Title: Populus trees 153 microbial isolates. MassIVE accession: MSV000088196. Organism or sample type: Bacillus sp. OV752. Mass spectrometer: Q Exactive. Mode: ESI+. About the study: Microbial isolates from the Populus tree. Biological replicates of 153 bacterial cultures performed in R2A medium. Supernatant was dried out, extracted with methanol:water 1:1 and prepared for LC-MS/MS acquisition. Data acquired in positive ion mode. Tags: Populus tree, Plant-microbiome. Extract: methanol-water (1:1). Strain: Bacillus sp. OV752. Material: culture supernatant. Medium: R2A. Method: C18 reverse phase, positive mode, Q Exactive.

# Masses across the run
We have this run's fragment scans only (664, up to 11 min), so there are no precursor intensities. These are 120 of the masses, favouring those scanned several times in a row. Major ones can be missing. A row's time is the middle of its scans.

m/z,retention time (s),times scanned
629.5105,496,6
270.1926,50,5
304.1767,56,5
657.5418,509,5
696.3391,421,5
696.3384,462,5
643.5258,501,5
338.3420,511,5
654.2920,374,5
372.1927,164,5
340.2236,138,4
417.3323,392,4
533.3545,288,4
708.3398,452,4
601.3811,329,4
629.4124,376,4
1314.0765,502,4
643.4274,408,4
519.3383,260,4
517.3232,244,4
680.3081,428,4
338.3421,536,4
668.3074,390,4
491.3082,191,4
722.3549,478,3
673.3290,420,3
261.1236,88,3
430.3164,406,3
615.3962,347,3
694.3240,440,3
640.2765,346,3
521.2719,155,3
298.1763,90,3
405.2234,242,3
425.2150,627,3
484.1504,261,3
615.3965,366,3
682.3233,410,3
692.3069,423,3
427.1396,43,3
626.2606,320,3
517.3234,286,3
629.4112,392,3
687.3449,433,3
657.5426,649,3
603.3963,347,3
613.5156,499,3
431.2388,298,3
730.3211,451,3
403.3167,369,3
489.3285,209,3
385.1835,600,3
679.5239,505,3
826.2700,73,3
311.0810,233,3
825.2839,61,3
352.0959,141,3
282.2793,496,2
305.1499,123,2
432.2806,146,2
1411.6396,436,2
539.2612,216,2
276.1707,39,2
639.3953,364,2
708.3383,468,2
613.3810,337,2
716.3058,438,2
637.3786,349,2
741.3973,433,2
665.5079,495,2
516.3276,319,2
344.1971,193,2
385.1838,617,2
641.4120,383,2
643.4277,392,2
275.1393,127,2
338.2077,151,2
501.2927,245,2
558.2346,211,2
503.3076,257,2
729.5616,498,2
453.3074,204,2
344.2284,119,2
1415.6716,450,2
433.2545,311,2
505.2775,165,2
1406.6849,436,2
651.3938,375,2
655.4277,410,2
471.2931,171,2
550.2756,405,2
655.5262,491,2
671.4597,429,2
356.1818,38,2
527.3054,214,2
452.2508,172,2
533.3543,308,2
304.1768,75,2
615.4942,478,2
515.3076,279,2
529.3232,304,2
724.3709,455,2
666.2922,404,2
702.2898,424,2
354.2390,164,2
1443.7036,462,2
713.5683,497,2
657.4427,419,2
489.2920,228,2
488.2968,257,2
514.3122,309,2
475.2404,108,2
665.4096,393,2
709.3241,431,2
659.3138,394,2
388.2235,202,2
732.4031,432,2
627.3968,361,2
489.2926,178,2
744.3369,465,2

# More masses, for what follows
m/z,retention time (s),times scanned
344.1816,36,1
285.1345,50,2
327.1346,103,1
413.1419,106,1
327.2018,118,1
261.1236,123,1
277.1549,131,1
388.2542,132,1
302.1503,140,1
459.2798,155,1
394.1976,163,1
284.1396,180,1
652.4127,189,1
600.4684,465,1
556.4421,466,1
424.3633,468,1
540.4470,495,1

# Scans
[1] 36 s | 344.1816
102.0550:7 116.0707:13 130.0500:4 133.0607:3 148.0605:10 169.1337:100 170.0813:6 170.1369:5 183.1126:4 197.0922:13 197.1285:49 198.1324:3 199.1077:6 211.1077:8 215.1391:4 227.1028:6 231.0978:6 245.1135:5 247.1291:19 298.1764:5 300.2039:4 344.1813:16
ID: Tentatively Pro-Val-Glu, CC(C)C(NC(=O)C1CCCN1)C(=O)NC(CCC(=O)O)C(=O)O or a related isomer (C15H25N3O6, [M+H]+).
Assigned peaks: 102.0550: C4H8NO2+ | 116.0707: C5H10NO2+ | 148.0605: C5H10NO4+ (loss of C10H16N2O2) | 169.1337: C9H17N2O+ (loss of C6H9NO5) | 170.0813: C8H12NO3+ (loss of C7H14N2O3) | 197.0922: C9H13N2O3+ (loss of C6H13NO3) | 197.1285: C10H17N2O2+ (loss of C5H9NO4) | 199.1077: C9H15N2O3+ (loss of C6H11NO3) | 211.1077: C10H15N2O3+ (loss of C5H11NO3) | 227.1028: C10H15N2O4+ (loss of C5H11NO2) | 231.0978: C9H15N2O5+ (loss of C6H11NO) | 245.1135: C10H17N2O5+ (loss of C5H9NO) | 247.1291: C10H19N2O5+ (loss of C5H7NO) | 298.1764: C14H24N3O4+ (loss of CH2O2) | 344.1813: C15H26N3O6+ precursor

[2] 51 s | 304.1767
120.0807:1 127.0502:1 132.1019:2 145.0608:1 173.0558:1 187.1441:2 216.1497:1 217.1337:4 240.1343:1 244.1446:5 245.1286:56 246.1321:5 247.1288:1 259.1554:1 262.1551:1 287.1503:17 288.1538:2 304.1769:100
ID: Tentatively N=C(N)NCCCC1NC(=O)C(Cc2ccccc2)NC1=O or a related isomer (C15H21N5O2, [M+H]+). Likely class: Carboxylic acids and derivatives.
Assigned peaks: 187.1441: C9H19N2O2+ (loss of C6H3N3) | 217.1337: C13H17N2O+ (loss of C2H5N3O) | 244.1446: C14H18N3O+ (loss of CH4N2O) | 245.1286: C14H17N2O2+ (loss of CH5N3) | 287.1503: C15H19N4O2+ (loss of NH3) | 304.1769: C15H22N5O2+ precursor

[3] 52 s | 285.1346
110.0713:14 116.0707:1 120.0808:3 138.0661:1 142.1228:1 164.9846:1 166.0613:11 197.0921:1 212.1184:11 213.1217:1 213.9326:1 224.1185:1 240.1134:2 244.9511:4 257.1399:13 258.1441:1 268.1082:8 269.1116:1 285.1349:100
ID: Tentatively CYCLO(-HIS-PHE), O=C1NC(Cc2cnc[nH]2)C(=O)NC1Cc1ccccc1 or a related isomer (C15H16N4O2, [M+H]+).
Assigned peaks: 110.0713: C5H8N3+ (loss of C10H9NO2) | 120.0808: C8H10N+ (loss of C7H7N3O2) | 138.0661: C6H8N3O+ (loss of C9H9NO) | 166.0613: C7H8N3O2+ (loss of C8H9N) | 212.1184: C13H14N3+ (loss of C2H3NO2) | 240.1134: C14H14N3O+ (loss of CH3NO) | 257.1399: C14H17N4O+ (loss of CO) | 268.1082: C15H14N3O2+ (loss of NH3) | 285.1349: C15H17N4O2+ precursor

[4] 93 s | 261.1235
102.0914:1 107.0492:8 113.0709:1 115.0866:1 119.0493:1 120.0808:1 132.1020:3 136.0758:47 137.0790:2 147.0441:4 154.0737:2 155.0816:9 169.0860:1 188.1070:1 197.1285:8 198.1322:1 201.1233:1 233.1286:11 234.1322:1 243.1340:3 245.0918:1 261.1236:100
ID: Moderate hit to cyclo(tyrosyl-prolyl), C1CCN2C(=O)C(Cc3ccc(O)cc3)N=C(O)C12; C14H16N2O3 as [M+H]+. The formula is firmer than the structure.
Assigned peaks: 107.0492: C7H7O+ (loss of C7H10N2O2) | 113.0709: C5H9N2O+ (loss of C9H8O2) | 119.0493: C8H7O+ (loss of C6H10N2O2) | 136.0758: C8H10NO+ (loss of C6H7NO2) | 147.0441: C9H7O2+ (loss of C5H10N2O) | 155.0816: C7H11N2O2+ (loss of C7H6O) | 188.1070: C12H14NO+ (loss of C2H3NO2) | 233.1286: C13H17N2O2+ (loss of CO) | 261.1236: C14H17N2O3+ precursor

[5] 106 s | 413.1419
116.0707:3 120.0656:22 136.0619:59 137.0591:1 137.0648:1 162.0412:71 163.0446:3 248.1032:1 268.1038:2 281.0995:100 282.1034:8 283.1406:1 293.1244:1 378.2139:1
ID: C15H20N6O8, seen as [M+H]+. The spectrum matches N6-Threonylcarbamoyladenosine, CC(O)C(NC(=O)Nc1ncnc2c1ncn2C1OC(CO)C(O)C1O)C(=O)O (MSI level 2). Compound class: Nucleosides, nucleotides, and analogues > Purine nucleosides.
Assigned peaks: 120.0656: C4H10NO3+ (piece *NC(C(=O)O)C(C)O) | 136.0619: C5H6N5+ protonated adenine | 162.0412: C6H4N5O+ | 281.0995: C10H13N6O4+ (piece *n1cnc2c(NC(=O)NC(C(=O)O)C(C)O)ncnc21)

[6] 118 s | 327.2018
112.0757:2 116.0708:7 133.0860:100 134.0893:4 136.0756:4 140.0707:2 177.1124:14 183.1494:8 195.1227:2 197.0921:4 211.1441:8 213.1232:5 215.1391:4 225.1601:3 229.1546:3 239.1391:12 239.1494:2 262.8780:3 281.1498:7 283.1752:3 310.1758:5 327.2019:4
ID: [M+H]+ of C14H30O8: heptaethylene glycol, OCCOCCOCCOCCOCCOCCOCCO.
Assigned peaks: 133.0860: C6H13O3+ (piece *CCOCCOCCO) | 177.1124: C8H17O4+ (piece *CCOCCOCCOCCO) | 327.2019: C14H31O8+ precursor
Possible structures for C14H30O8 [M+H]+ (probability): heptaethylene glycol, OCCOCCOCCOCCOCCOCCOCCO: 1.00 | something else: 0.00

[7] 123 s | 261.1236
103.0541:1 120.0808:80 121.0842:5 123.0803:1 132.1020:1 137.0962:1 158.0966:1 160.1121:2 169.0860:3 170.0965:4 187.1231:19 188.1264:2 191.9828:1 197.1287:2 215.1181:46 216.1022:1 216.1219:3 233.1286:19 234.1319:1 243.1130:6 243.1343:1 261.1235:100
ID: Likely cyclo(-L-Phe-D-6-Hyp), O=C1C(Cc2ccccc2)N=C(O)C2(O)CCCN12 or a close isomer (C14H16N2O3, [M+H]+). Likely class: Carboxylic acids and derivatives.
Assigned peaks: 120.0808: C8H10N+ (loss of C6H7NO3) | 170.0965: C12H12N+ (loss of C2H5NO3) | 187.1231: C12H15N2+ (loss of C2H2O3) | 215.1181: C13H15N2O+ (loss of CH2O2) | 233.1286: C13H17N2O2+ (loss of CO) | 243.1130: C14H15N2O2+ (loss of H2O) | 261.1235: C14H17N2O3+ precursor

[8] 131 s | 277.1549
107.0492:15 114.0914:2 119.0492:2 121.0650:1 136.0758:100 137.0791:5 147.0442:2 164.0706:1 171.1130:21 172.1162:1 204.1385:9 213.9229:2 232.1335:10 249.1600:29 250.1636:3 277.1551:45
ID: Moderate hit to Cyclo(Tyr-Leu), O=C1NC(Cc2ccc(O)cc2)C(=O)NC1CC(C)C; C15H20N2O3 as [M+H]+. The formula is firmer than the structure.
Assigned peaks: 107.0492: C7H7O+ (loss of C8H14N2O2) | 136.0758: C8H10NO+ (loss of C7H11NO2) | 171.1130: C8H15N2O2+ (loss of C7H6O) | 232.1335: C14H18NO2+ (loss of CH3NO) | 249.1600: C14H21N2O2+ (loss of CO) | 277.1551: C15H21N2O3+ precursor

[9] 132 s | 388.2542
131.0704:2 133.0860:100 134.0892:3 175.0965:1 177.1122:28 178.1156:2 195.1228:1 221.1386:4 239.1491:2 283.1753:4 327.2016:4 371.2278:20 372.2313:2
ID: [M+NH4]+ of C16H34O9: Octaethylene glycol, OCCOCCOCCOCCOCCOCCOCCOCCO.
Assigned peaks: 133.0860: C6H13O3+ (piece *CCOCCOCCO) | 177.1122: C8H17O4+ (piece *CCOCCOCCOCCO) | 283.1753: C12H27O7+ (piece *OCCOCCOCCOCCOCCOCCO) | 327.2016: C14H31O8+ (piece *OCCOCCOCCOCCOCCOCCOCCO) | 371.2278: C16H35O9+ (loss of NH3)
Possible structures for C16H34O9 [M+NH4]+ (probability): Octaethylene glycol, OCCOCCOCCOCCOCCOCCOCCOCCO: 0.92 | something else: 0.08

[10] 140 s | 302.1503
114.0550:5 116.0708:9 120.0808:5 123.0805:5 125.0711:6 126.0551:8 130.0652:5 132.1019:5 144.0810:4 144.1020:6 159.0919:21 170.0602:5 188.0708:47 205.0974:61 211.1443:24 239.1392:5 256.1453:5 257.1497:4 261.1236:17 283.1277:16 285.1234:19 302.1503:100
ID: Tentatively prolyltryptophan, O=C(O)C(Cc1c[nH]c2ccccc12)NC(=O)C1CCCN1 or a related isomer (C16H19N3O3, [M+H]+). Likely class: Carboxylic acids and derivatives.
Assigned peaks: 114.0550: C5H8NO2+ (loss of C11H12N2O) | 116.0708: C5H10NO2+ (loss of C11H10N2O) | 120.0808: C8H10N+ (loss of C8H10N2O3) | 123.0805: C8H11O+ (loss of C8H9N3O2) | 125.0711: C6H9N2O+ (loss of C10H11NO2) | 126.0551: C6H8NO2+ (loss of C10H12N2O) | 130.0652: C9H8N+ (loss of C7H12N2O3) | 132.1019: C6H14NO2+ (loss of C10H6N2O) | 144.0810: C10H10N+ (loss of C6H10N2O3) | 144.1020: C7H14NO2+ (loss of C9H6N2O) | 159.0919: C10H11N2+ (loss of C6H9NO3) | 170.0602: C11H8NO+ (loss of C5H12N2O2) | 188.0708: C11H10NO2+ (loss of C5H10N2O) | 205.0974: C11H13N2O2+ (loss of C5H7NO) | 256.1453: C15H18N3O+ (loss of CH2O2) | 261.1236: C14H17N2O3+ (loss of C2H3N) | 285.1234: C16H17N2O3+ (loss of NH3) | 302.1503: C16H20N3O3+ precursor
Possible structures for C16H19N3O3 [M+H]+ (probability): prolyltryptophan, O=C(O)C(Cc1c[nH]c2ccccc12)NC(=O)C1CCCN1: 0.35 | something else: 0.65

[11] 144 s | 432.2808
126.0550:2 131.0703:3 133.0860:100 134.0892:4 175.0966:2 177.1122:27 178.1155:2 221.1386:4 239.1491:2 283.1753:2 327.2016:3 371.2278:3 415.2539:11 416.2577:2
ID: [M+NH4]+ of C18H38O10: Nonaethylene glycol, OCCOCCOCCOCCOCCOCCOCCOCCOCCO.
Assigned peaks: 133.0860: C6H13O3+ (piece *CCOCCOCCO) | 177.1122: C8H17O4+ (piece *CCOCCOCCOCCO) | 415.2539: C18H39O10+ (loss of NH3)
Possible structures for C18H38O10 [M+NH4]+ (probability): Nonaethylene glycol, OCCOCCOCCOCCOCCOCCOCCOCCOCCO: 0.92 | something else: 0.08

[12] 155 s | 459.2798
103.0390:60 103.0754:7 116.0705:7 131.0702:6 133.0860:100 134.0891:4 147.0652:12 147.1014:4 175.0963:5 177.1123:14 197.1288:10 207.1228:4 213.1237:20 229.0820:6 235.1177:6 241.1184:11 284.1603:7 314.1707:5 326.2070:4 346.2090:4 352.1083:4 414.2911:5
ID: Likely decaethylene glycol, OCCOCCOCCOCCOCCOCCOCCOCCOCCOCCO (C20H42O11, [M+H]+). Likely class: Organooxygen compounds.
Assigned peaks: 103.0390: C4H7O3+ | 103.0754: C5H11O2+ | 131.0702: C6H11O3+ | 133.0860: C6H13O3+ (piece *CCOCCOCCO) | 147.0652: C6H11O4+ | 147.1014: C7H15O3+ | 175.0963: C8H15O4+ | 177.1123: C8H17O4+ (piece *CCOCCOCCOCCO) | 207.1228: C9H19O5+ (piece *COCCOCCOCCOCCO) | 235.1177: C10H19O6+
Possible structures for C20H42O11 [M+H]+ (probability): decaethylene glycol, OCCOCCOCCOCCOCCOCCOCCOCCOCCOCCO: 0.83 | something else: 0.17

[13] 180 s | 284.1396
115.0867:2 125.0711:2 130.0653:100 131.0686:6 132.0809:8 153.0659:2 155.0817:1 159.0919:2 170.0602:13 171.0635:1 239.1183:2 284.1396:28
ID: Neutral formula C16H17N3O2 ([M+H]+); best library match cyclo(L-Trp-L-Pro), SMILES O=C1NC(Cc2c[nH]c3ccccc23)C(=O)N2CCCC12. Belongs to Organic acids and derivatives / Carboxylic acids and derivatives.
Assigned peaks: 115.0867: C5H11N2O+ (loss of C11H7NO) | 125.0711: C6H9N2O+ (loss of C10H9NO) | 130.0653: C9H8N+ indolylmethyl (quinolinium) | 132.0809: C9H10N+ (piece *Cc1c[nH]c2ccccc12) | 153.0659: C7H9N2O2+ (piece *C1NC(=O)C2CCCN2C1=O) | 155.0817: C7H11N2O2+ (piece *C1NC(=O)C2CCCN2C1=O) | 159.0919: C10H11N2+ tryptophan immonium | 170.0602: C11H8NO+ (loss of C5H10N2O) | 239.1183: C15H15N2O+ (loss of CH3NO) | 284.1396: C16H18N3O2+ precursor

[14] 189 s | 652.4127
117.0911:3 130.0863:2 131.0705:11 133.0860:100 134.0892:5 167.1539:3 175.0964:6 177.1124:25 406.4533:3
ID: Likely HO-PEG14-OH, OCCOCCOCCOCCOCCOCCOCCOCCOCCOCCOCCOCCOCCOCCO (C28H58O15, [M+NH4]+). Likely class: Organooxygen compounds.
Assigned peaks: 131.0705: C6H11O3+ | 133.0860: C6H13O3+ (piece *CCOCCOCCO) | 175.0964: C8H15O4+ | 177.1124: C8H17O4+ (piece *CCOCCOCCOCCO)
Possible structures for C28H58O15 [M+NH4]+ (probability): HO-PEG14-OH, OCCOCCOCCOCCOCCOCCOCCOCCOCCOCCOCCOCCOCCOCCO: 0.82 | something else: 0.18

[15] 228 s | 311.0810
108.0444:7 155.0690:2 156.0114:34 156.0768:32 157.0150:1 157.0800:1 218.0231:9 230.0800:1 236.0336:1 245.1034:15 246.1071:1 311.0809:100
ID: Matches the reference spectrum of Sulfadimethoxine. Formula C12H14N4O4S, ion [M+H]+, structure COc1cc(NS(=O)(=O)c2ccc(N)cc2)nc(OC)n1. No standard was run, so an isomer is possible. (Benzenoids / Benzene and substituted derivatives).
Assigned peaks: 108.0444: C6H6NO+ | 156.0114: C6H6NO2S+ (piece *S(=O)(=O)c1ccc(N)cc1) | 156.0768: C6H10N3O2+ (piece *Nc1cc(OC)nc(OC)n1) | 218.0231: C6H8N3O4S+ (piece *S(=O)(=O)Nc1cc(OC)nc(OC)n1) | 245.1034: C12H13N4O2+ (loss of H2O2S) | 311.0809: C12H15N4O4S+ precursor

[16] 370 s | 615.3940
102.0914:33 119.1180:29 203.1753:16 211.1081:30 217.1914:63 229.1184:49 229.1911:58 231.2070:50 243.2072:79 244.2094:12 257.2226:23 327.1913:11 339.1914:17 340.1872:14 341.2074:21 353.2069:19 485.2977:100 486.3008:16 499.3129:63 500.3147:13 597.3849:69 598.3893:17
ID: Tentatively CCCCCC=CC(=O)N(O)CCCCCNC(=O)CC(O)(CC(=O)NCCCCCN(O)C(=O)CCC(C)C)C(=O)O or a related isomer (C30H54N4O9, [M+H]+). Likely class: Fatty Acyls.
Assigned peaks: 102.0914: C5H12NO+ | 119.1180: C5H15N2O+ | 203.1753: C10H23N2O2+ | 211.1081: C10H15N2O3+ | 217.1914: C11H25N2O2+ | 229.1184: C10H17N2O4+ | 229.1911: C12H25N2O2+ | 231.2070: C12H27N2O2+ | 243.2072: C13H27N2O2+ | 257.2226: C14H29N2O2+ | 327.1913: C16H27N2O5+ | 339.1914: C17H27N2O5+ | 340.1872: C16H26N3O5+ | 341.2074: C17H29N2O5+ | 353.2069: C18H29N2O5+ | 485.2977: C23H41N4O7+ (loss of C7H14O2) | 499.3129: C24H43N4O7+ (loss of C6H12O2) | 597.3849: C30H53N4O8+ (loss of H2O)

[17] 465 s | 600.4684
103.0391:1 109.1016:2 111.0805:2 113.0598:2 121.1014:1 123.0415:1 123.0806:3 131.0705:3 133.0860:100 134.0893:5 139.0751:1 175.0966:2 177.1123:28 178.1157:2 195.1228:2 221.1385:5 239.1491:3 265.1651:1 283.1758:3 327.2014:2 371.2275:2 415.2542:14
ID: Likely Polidocanol, CCCCCCCCCCCCOCCOCCOCCOCCOCCOCCOCCOCCOCCO or a close isomer (C30H62O10, [M+NH4]+). Likely class: Organooxygen compounds.
Assigned peaks: 133.0860: C6H13O3+ | 177.1123: C8H17O4+ | 221.1385: C10H21O5+ | 415.2542: C18H39O10+ (loss of C12H27N)

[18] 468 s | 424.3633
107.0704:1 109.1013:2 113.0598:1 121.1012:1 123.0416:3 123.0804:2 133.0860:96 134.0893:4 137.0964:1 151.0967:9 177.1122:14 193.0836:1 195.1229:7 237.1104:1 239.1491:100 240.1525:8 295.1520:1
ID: Likely Laureth-5, CCCCCCCCCCCCOCCOCCOCCOCCOCCO or a close isomer (C22H46O6, [M+NH4]+). Likely class: Organooxygen compounds.
Assigned peaks: 151.0967: C6H15O4+ | 195.1229: C8H19O5+ | 239.1491: C10H23O6+ (loss of C12H27N)
Possible structures for C22H46O6 [M+NH4]+ (probability): Laureth-5, CCCCCCCCCCCCOCCOCCOCCOCCOCCO: 0.44 | CCCCCCCCCCC(C)OCCOCCOCCOCCOCCO: 0.17 | CCCCCCCCCC(CC)OCCOCCOCCOCCOCCO: 0.04 | CCCCCCCC(CCCC)OCCOCCOCCOCCOCCO: 0.03 | something else: 0.32

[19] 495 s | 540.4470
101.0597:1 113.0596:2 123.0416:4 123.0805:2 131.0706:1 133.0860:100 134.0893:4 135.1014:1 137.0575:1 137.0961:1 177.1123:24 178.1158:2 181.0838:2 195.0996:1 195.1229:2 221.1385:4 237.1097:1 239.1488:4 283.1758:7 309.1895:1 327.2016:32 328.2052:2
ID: Tentatively CCCCCCCCCCCCCCOCCOCCOCCOCCOCCOCCOCCO or a related isomer (C28H58O8, [M+NH4]+). Likely class: Organooxygen compounds.
Assigned peaks: 283.1758: C12H27O7+ | 327.2016: C14H31O8+

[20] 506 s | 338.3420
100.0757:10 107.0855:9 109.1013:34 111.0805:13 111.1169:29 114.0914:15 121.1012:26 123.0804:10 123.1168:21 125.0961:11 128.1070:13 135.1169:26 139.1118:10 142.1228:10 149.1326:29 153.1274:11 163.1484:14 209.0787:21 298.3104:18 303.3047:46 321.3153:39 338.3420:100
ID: C22H43NO, [M+H]+: FA 22:1 amide or an isomer (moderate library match). The chain is known only by its carbons and double bonds. Class: fatty acid amide.
Assigned peaks: 100.0757: C5H10NO+ | 107.0855: C8H11+ | 109.1013: C8H13+ | 111.1169: C8H15+ | 114.0914: C6H12NO+ | 121.1012: C9H13+ | 123.1168: C9H15+ | 125.0961: C8H13O+ | 128.1070: C7H14NO+ | 135.1169: C10H15+ | 139.1118: C9H15O+ (loss of C13H29N) | 142.1228: C8H16NO+ (loss of C14H28) | 149.1326: C11H17+ | 153.1274: C10H17O+ (loss of C12H27N) | 163.1484: C12H19+ | 303.3047: C22H39+ (loss of H2O + NH3) | 321.3153: C22H41O+ (loss of NH3) | 338.3420: C22H44NO+ precursor

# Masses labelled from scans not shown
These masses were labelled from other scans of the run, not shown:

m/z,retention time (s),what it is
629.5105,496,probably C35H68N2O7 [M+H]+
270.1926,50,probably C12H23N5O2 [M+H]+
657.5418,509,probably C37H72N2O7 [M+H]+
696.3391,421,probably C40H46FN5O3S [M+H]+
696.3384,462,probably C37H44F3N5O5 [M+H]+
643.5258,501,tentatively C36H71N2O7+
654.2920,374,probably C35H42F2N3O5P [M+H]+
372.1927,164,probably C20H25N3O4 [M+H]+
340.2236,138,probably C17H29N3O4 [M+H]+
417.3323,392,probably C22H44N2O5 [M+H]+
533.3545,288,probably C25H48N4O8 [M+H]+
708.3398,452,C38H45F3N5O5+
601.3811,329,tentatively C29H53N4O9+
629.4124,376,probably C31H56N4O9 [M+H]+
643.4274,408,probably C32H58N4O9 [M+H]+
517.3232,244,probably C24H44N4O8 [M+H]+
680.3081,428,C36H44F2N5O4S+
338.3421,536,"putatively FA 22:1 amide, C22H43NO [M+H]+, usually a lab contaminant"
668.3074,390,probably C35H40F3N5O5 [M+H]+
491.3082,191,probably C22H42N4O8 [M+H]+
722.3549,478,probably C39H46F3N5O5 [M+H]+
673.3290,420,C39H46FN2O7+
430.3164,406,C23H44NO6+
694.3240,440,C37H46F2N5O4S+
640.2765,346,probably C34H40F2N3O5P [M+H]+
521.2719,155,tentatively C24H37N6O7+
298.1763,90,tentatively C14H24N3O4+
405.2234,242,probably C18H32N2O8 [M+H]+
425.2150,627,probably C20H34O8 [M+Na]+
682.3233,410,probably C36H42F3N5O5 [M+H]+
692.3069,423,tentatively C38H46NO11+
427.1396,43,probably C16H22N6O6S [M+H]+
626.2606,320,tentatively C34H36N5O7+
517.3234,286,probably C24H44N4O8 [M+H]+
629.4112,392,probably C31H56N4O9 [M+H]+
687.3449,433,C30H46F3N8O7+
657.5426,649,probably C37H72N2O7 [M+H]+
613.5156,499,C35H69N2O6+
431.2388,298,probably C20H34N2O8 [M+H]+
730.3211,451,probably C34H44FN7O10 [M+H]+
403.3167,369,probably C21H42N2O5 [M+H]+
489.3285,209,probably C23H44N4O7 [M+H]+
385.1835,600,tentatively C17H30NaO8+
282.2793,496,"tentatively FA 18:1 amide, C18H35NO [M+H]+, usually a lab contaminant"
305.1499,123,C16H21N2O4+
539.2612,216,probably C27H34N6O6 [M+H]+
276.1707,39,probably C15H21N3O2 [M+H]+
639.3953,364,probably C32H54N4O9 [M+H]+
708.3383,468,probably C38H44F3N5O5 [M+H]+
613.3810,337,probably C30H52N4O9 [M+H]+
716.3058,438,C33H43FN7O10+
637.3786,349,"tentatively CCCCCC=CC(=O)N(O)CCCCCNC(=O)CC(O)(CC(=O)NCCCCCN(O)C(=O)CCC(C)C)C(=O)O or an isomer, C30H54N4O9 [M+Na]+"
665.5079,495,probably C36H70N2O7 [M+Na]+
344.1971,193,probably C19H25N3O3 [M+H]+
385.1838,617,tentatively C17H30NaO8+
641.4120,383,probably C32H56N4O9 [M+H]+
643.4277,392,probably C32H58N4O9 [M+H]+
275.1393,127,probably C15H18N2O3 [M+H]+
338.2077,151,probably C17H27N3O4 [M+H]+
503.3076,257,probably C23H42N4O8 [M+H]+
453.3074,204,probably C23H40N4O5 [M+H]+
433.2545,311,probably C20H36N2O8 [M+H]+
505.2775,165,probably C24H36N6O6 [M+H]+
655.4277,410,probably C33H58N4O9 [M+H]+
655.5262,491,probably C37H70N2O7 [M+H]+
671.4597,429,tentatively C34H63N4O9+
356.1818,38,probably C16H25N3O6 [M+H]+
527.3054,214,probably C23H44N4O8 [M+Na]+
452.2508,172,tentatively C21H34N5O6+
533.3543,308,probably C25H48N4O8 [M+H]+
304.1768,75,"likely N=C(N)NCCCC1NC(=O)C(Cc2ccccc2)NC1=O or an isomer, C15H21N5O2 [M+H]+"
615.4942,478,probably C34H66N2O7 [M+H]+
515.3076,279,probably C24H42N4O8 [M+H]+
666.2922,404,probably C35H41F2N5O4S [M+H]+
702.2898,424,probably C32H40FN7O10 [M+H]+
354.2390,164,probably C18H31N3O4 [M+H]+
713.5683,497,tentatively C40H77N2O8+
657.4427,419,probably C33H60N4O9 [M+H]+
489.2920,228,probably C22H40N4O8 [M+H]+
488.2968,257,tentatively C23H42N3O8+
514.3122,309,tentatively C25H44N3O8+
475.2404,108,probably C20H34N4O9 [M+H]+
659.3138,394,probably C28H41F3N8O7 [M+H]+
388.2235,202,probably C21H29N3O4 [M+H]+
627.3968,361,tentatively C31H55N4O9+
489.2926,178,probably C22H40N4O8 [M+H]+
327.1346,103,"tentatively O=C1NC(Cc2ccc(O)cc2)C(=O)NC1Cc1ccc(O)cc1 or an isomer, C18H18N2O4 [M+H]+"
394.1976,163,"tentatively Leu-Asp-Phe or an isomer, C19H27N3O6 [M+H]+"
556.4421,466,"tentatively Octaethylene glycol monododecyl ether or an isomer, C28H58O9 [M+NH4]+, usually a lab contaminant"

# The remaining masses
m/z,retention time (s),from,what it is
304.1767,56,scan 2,"tentatively N=C(N)NCCCC1NC(=O)C(Cc2ccccc2)NC1=O or an isomer, C15H21N5O2 [M+H]+"
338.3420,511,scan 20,"tentatively FA 22:1 amide or an isomer, C22H43NO [M+H]+, usually a lab contaminant"
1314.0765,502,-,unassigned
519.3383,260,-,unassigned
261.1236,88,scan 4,"tentatively cyclo(tyrosyl-prolyl) or an isomer, C14H16N2O3 [M+H]+"
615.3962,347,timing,probably [M+H]+ of the molecule that gives 637.3786 (C30H54N4O9)
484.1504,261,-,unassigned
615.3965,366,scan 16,"tentatively CCCCCC=CC(=O)N(O)CCCCCNC(=O)CC(O)(CC(=O)NCCCCCN(O)C(=O)CCC(C)C)C(=O)O or an isomer, C30H54N4O9 [M+H]+"
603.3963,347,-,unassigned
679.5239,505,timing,probably [M+Na]+ of the molecule that gives 657.5418 (C37H72N2O7)
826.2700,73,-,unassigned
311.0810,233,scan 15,"putatively Sulfadimethoxine, C12H14N4O4S [M+H]+, often an added standard"
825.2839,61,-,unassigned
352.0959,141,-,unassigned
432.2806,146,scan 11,"Nonaethylene glycol, C18H38O10 [M+NH4]+, usually a lab contaminant"
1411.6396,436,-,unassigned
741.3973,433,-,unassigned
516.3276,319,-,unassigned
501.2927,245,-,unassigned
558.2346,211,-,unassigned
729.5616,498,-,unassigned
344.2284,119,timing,"probably [M+NH4]+ of the molecule that gives 327.2018 (heptaethylene glycol), usually a lab contaminant"
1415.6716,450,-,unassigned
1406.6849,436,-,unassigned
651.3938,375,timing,probably [M+Na]+ of the molecule that gives 629.4124 (C31H56N4O9)
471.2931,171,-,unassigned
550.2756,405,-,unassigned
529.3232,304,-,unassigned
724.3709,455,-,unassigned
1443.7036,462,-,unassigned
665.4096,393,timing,probably [M+Na]+ of the molecule that gives 643.4277 (C32H58N4O9)
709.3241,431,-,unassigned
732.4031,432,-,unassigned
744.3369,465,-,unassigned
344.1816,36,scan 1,"tentatively Pro-Val-Glu or an isomer, C15H25N3O6 [M+H]+"
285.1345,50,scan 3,"tentatively CYCLO(-HIS-PHE) or an isomer, C15H16N4O2 [M+H]+"
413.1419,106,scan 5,"putatively N6-Threonylcarbamoyladenosine, C15H20N6O8 [M+H]+"
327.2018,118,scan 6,"heptaethylene glycol, C14H30O8 [M+H]+, usually a lab contaminant"
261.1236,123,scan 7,"likely cyclo(-L-Phe-D-6-Hyp) or an isomer, C14H16N2O3 [M+H]+"
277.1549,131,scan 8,"tentatively Cyclo(Tyr-Leu) or an isomer, C15H20N2O3 [M+H]+"
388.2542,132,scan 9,"Octaethylene glycol, C16H34O9 [M+NH4]+, usually a lab contaminant"
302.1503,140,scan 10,"tentatively prolyltryptophan or an isomer, C16H19N3O3 [M+H]+"
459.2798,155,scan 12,"likely decaethylene glycol, C20H42O11 [M+H]+, usually a lab contaminant"
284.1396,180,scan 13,"putatively cyclo(L-Trp-L-Pro), C16H17N3O2 [M+H]+"
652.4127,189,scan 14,"likely HO-PEG14-OH, C28H58O15 [M+NH4]+, usually a lab contaminant"
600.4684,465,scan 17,"likely Polidocanol or an isomer, C30H62O10 [M+NH4]+, usually a lab contaminant"
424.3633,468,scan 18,"likely Laureth-5 or an isomer, C22H46O6 [M+NH4]+, usually a lab contaminant"
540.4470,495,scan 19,"tentatively CCCCCCCCCCCCCCOCCOCCOCCOCCOCCOCCOCCO or an isomer, C28H58O8 [M+NH4]+, usually a lab contaminant"

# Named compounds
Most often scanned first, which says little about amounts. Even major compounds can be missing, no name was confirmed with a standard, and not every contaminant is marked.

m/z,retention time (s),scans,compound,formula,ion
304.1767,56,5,tentatively N=C(N)NCCCC1NC(=O)C(Cc2ccccc2)NC1=O or an isomer,C15H21N5O2,[M+H]+
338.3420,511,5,"tentatively FA 22:1 amide or an isomer, usually a lab contaminant",C22H43NO,[M+H]+
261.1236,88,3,tentatively cyclo(tyrosyl-prolyl) or an isomer,C14H16N2O3,[M+H]+
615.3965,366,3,tentatively CCCCCC=CC(=O)N(O)CCCCCNC(=O)CC(O)(CC(=O)NCCCCCN(O)C(=O)CCC(C)C)C(=O)O or an isomer,C30H54N4O9,[M+H]+
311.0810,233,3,"putatively Sulfadimethoxine, often an added standard",C12H14N4O4S,[M+H]+
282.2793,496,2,"tentatively FA 18:1 amide, usually a lab contaminant",C18H35NO,[M+H]+
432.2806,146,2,"Nonaethylene glycol, usually a lab contaminant",C18H38O10,[M+NH4]+
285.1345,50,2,tentatively CYCLO(-HIS-PHE) or an isomer,C15H16N4O2,[M+H]+
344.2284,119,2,"heptaethylene glycol, usually a lab contaminant",C14H30O8,probably [M+NH4]+
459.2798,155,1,"likely decaethylene glycol, usually a lab contaminant",C20H42O11,[M+H]+
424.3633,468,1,"likely Laureth-5 or an isomer, usually a lab contaminant",C22H46O6,[M+NH4]+
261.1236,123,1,likely cyclo(-L-Phe-D-6-Hyp) or an isomer,C14H16N2O3,[M+H]+
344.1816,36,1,tentatively Pro-Val-Glu or an isomer,C15H25N3O6,[M+H]+
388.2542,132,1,"Octaethylene glycol, usually a lab contaminant",C16H34O9,[M+NH4]+
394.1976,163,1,tentatively Leu-Asp-Phe or an isomer,C19H27N3O6,[M+H]+
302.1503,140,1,tentatively prolyltryptophan or an isomer,C16H19N3O3,[M+H]+
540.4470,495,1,"tentatively CCCCCCCCCCCCCCOCCOCCOCCOCCOCCOCCOCCO or an isomer, usually a lab contaminant",C28H58O8,[M+NH4]+
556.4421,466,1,"tentatively Octaethylene glycol monododecyl ether or an isomer, usually a lab contaminant",C28H58O9,[M+NH4]+
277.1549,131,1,tentatively Cyclo(Tyr-Leu) or an isomer,C15H20N2O3,[M+H]+
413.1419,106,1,putatively N6-Threonylcarbamoyladenosine,C15H20N6O8,[M+H]+
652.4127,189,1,"likely HO-PEG14-OH, usually a lab contaminant",C28H58O15,[M+NH4]+
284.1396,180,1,putatively cyclo(L-Trp-L-Pro),C16H17N3O2,[M+H]+
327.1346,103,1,tentatively O=C1NC(Cc2ccc(O)cc2)C(=O)NC1Cc1ccc(O)cc1 or an isomer,C18H18N2O4,[M+H]+
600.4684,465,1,"likely Polidocanol or an isomer, usually a lab contaminant",C30H62O10,[M+NH4]+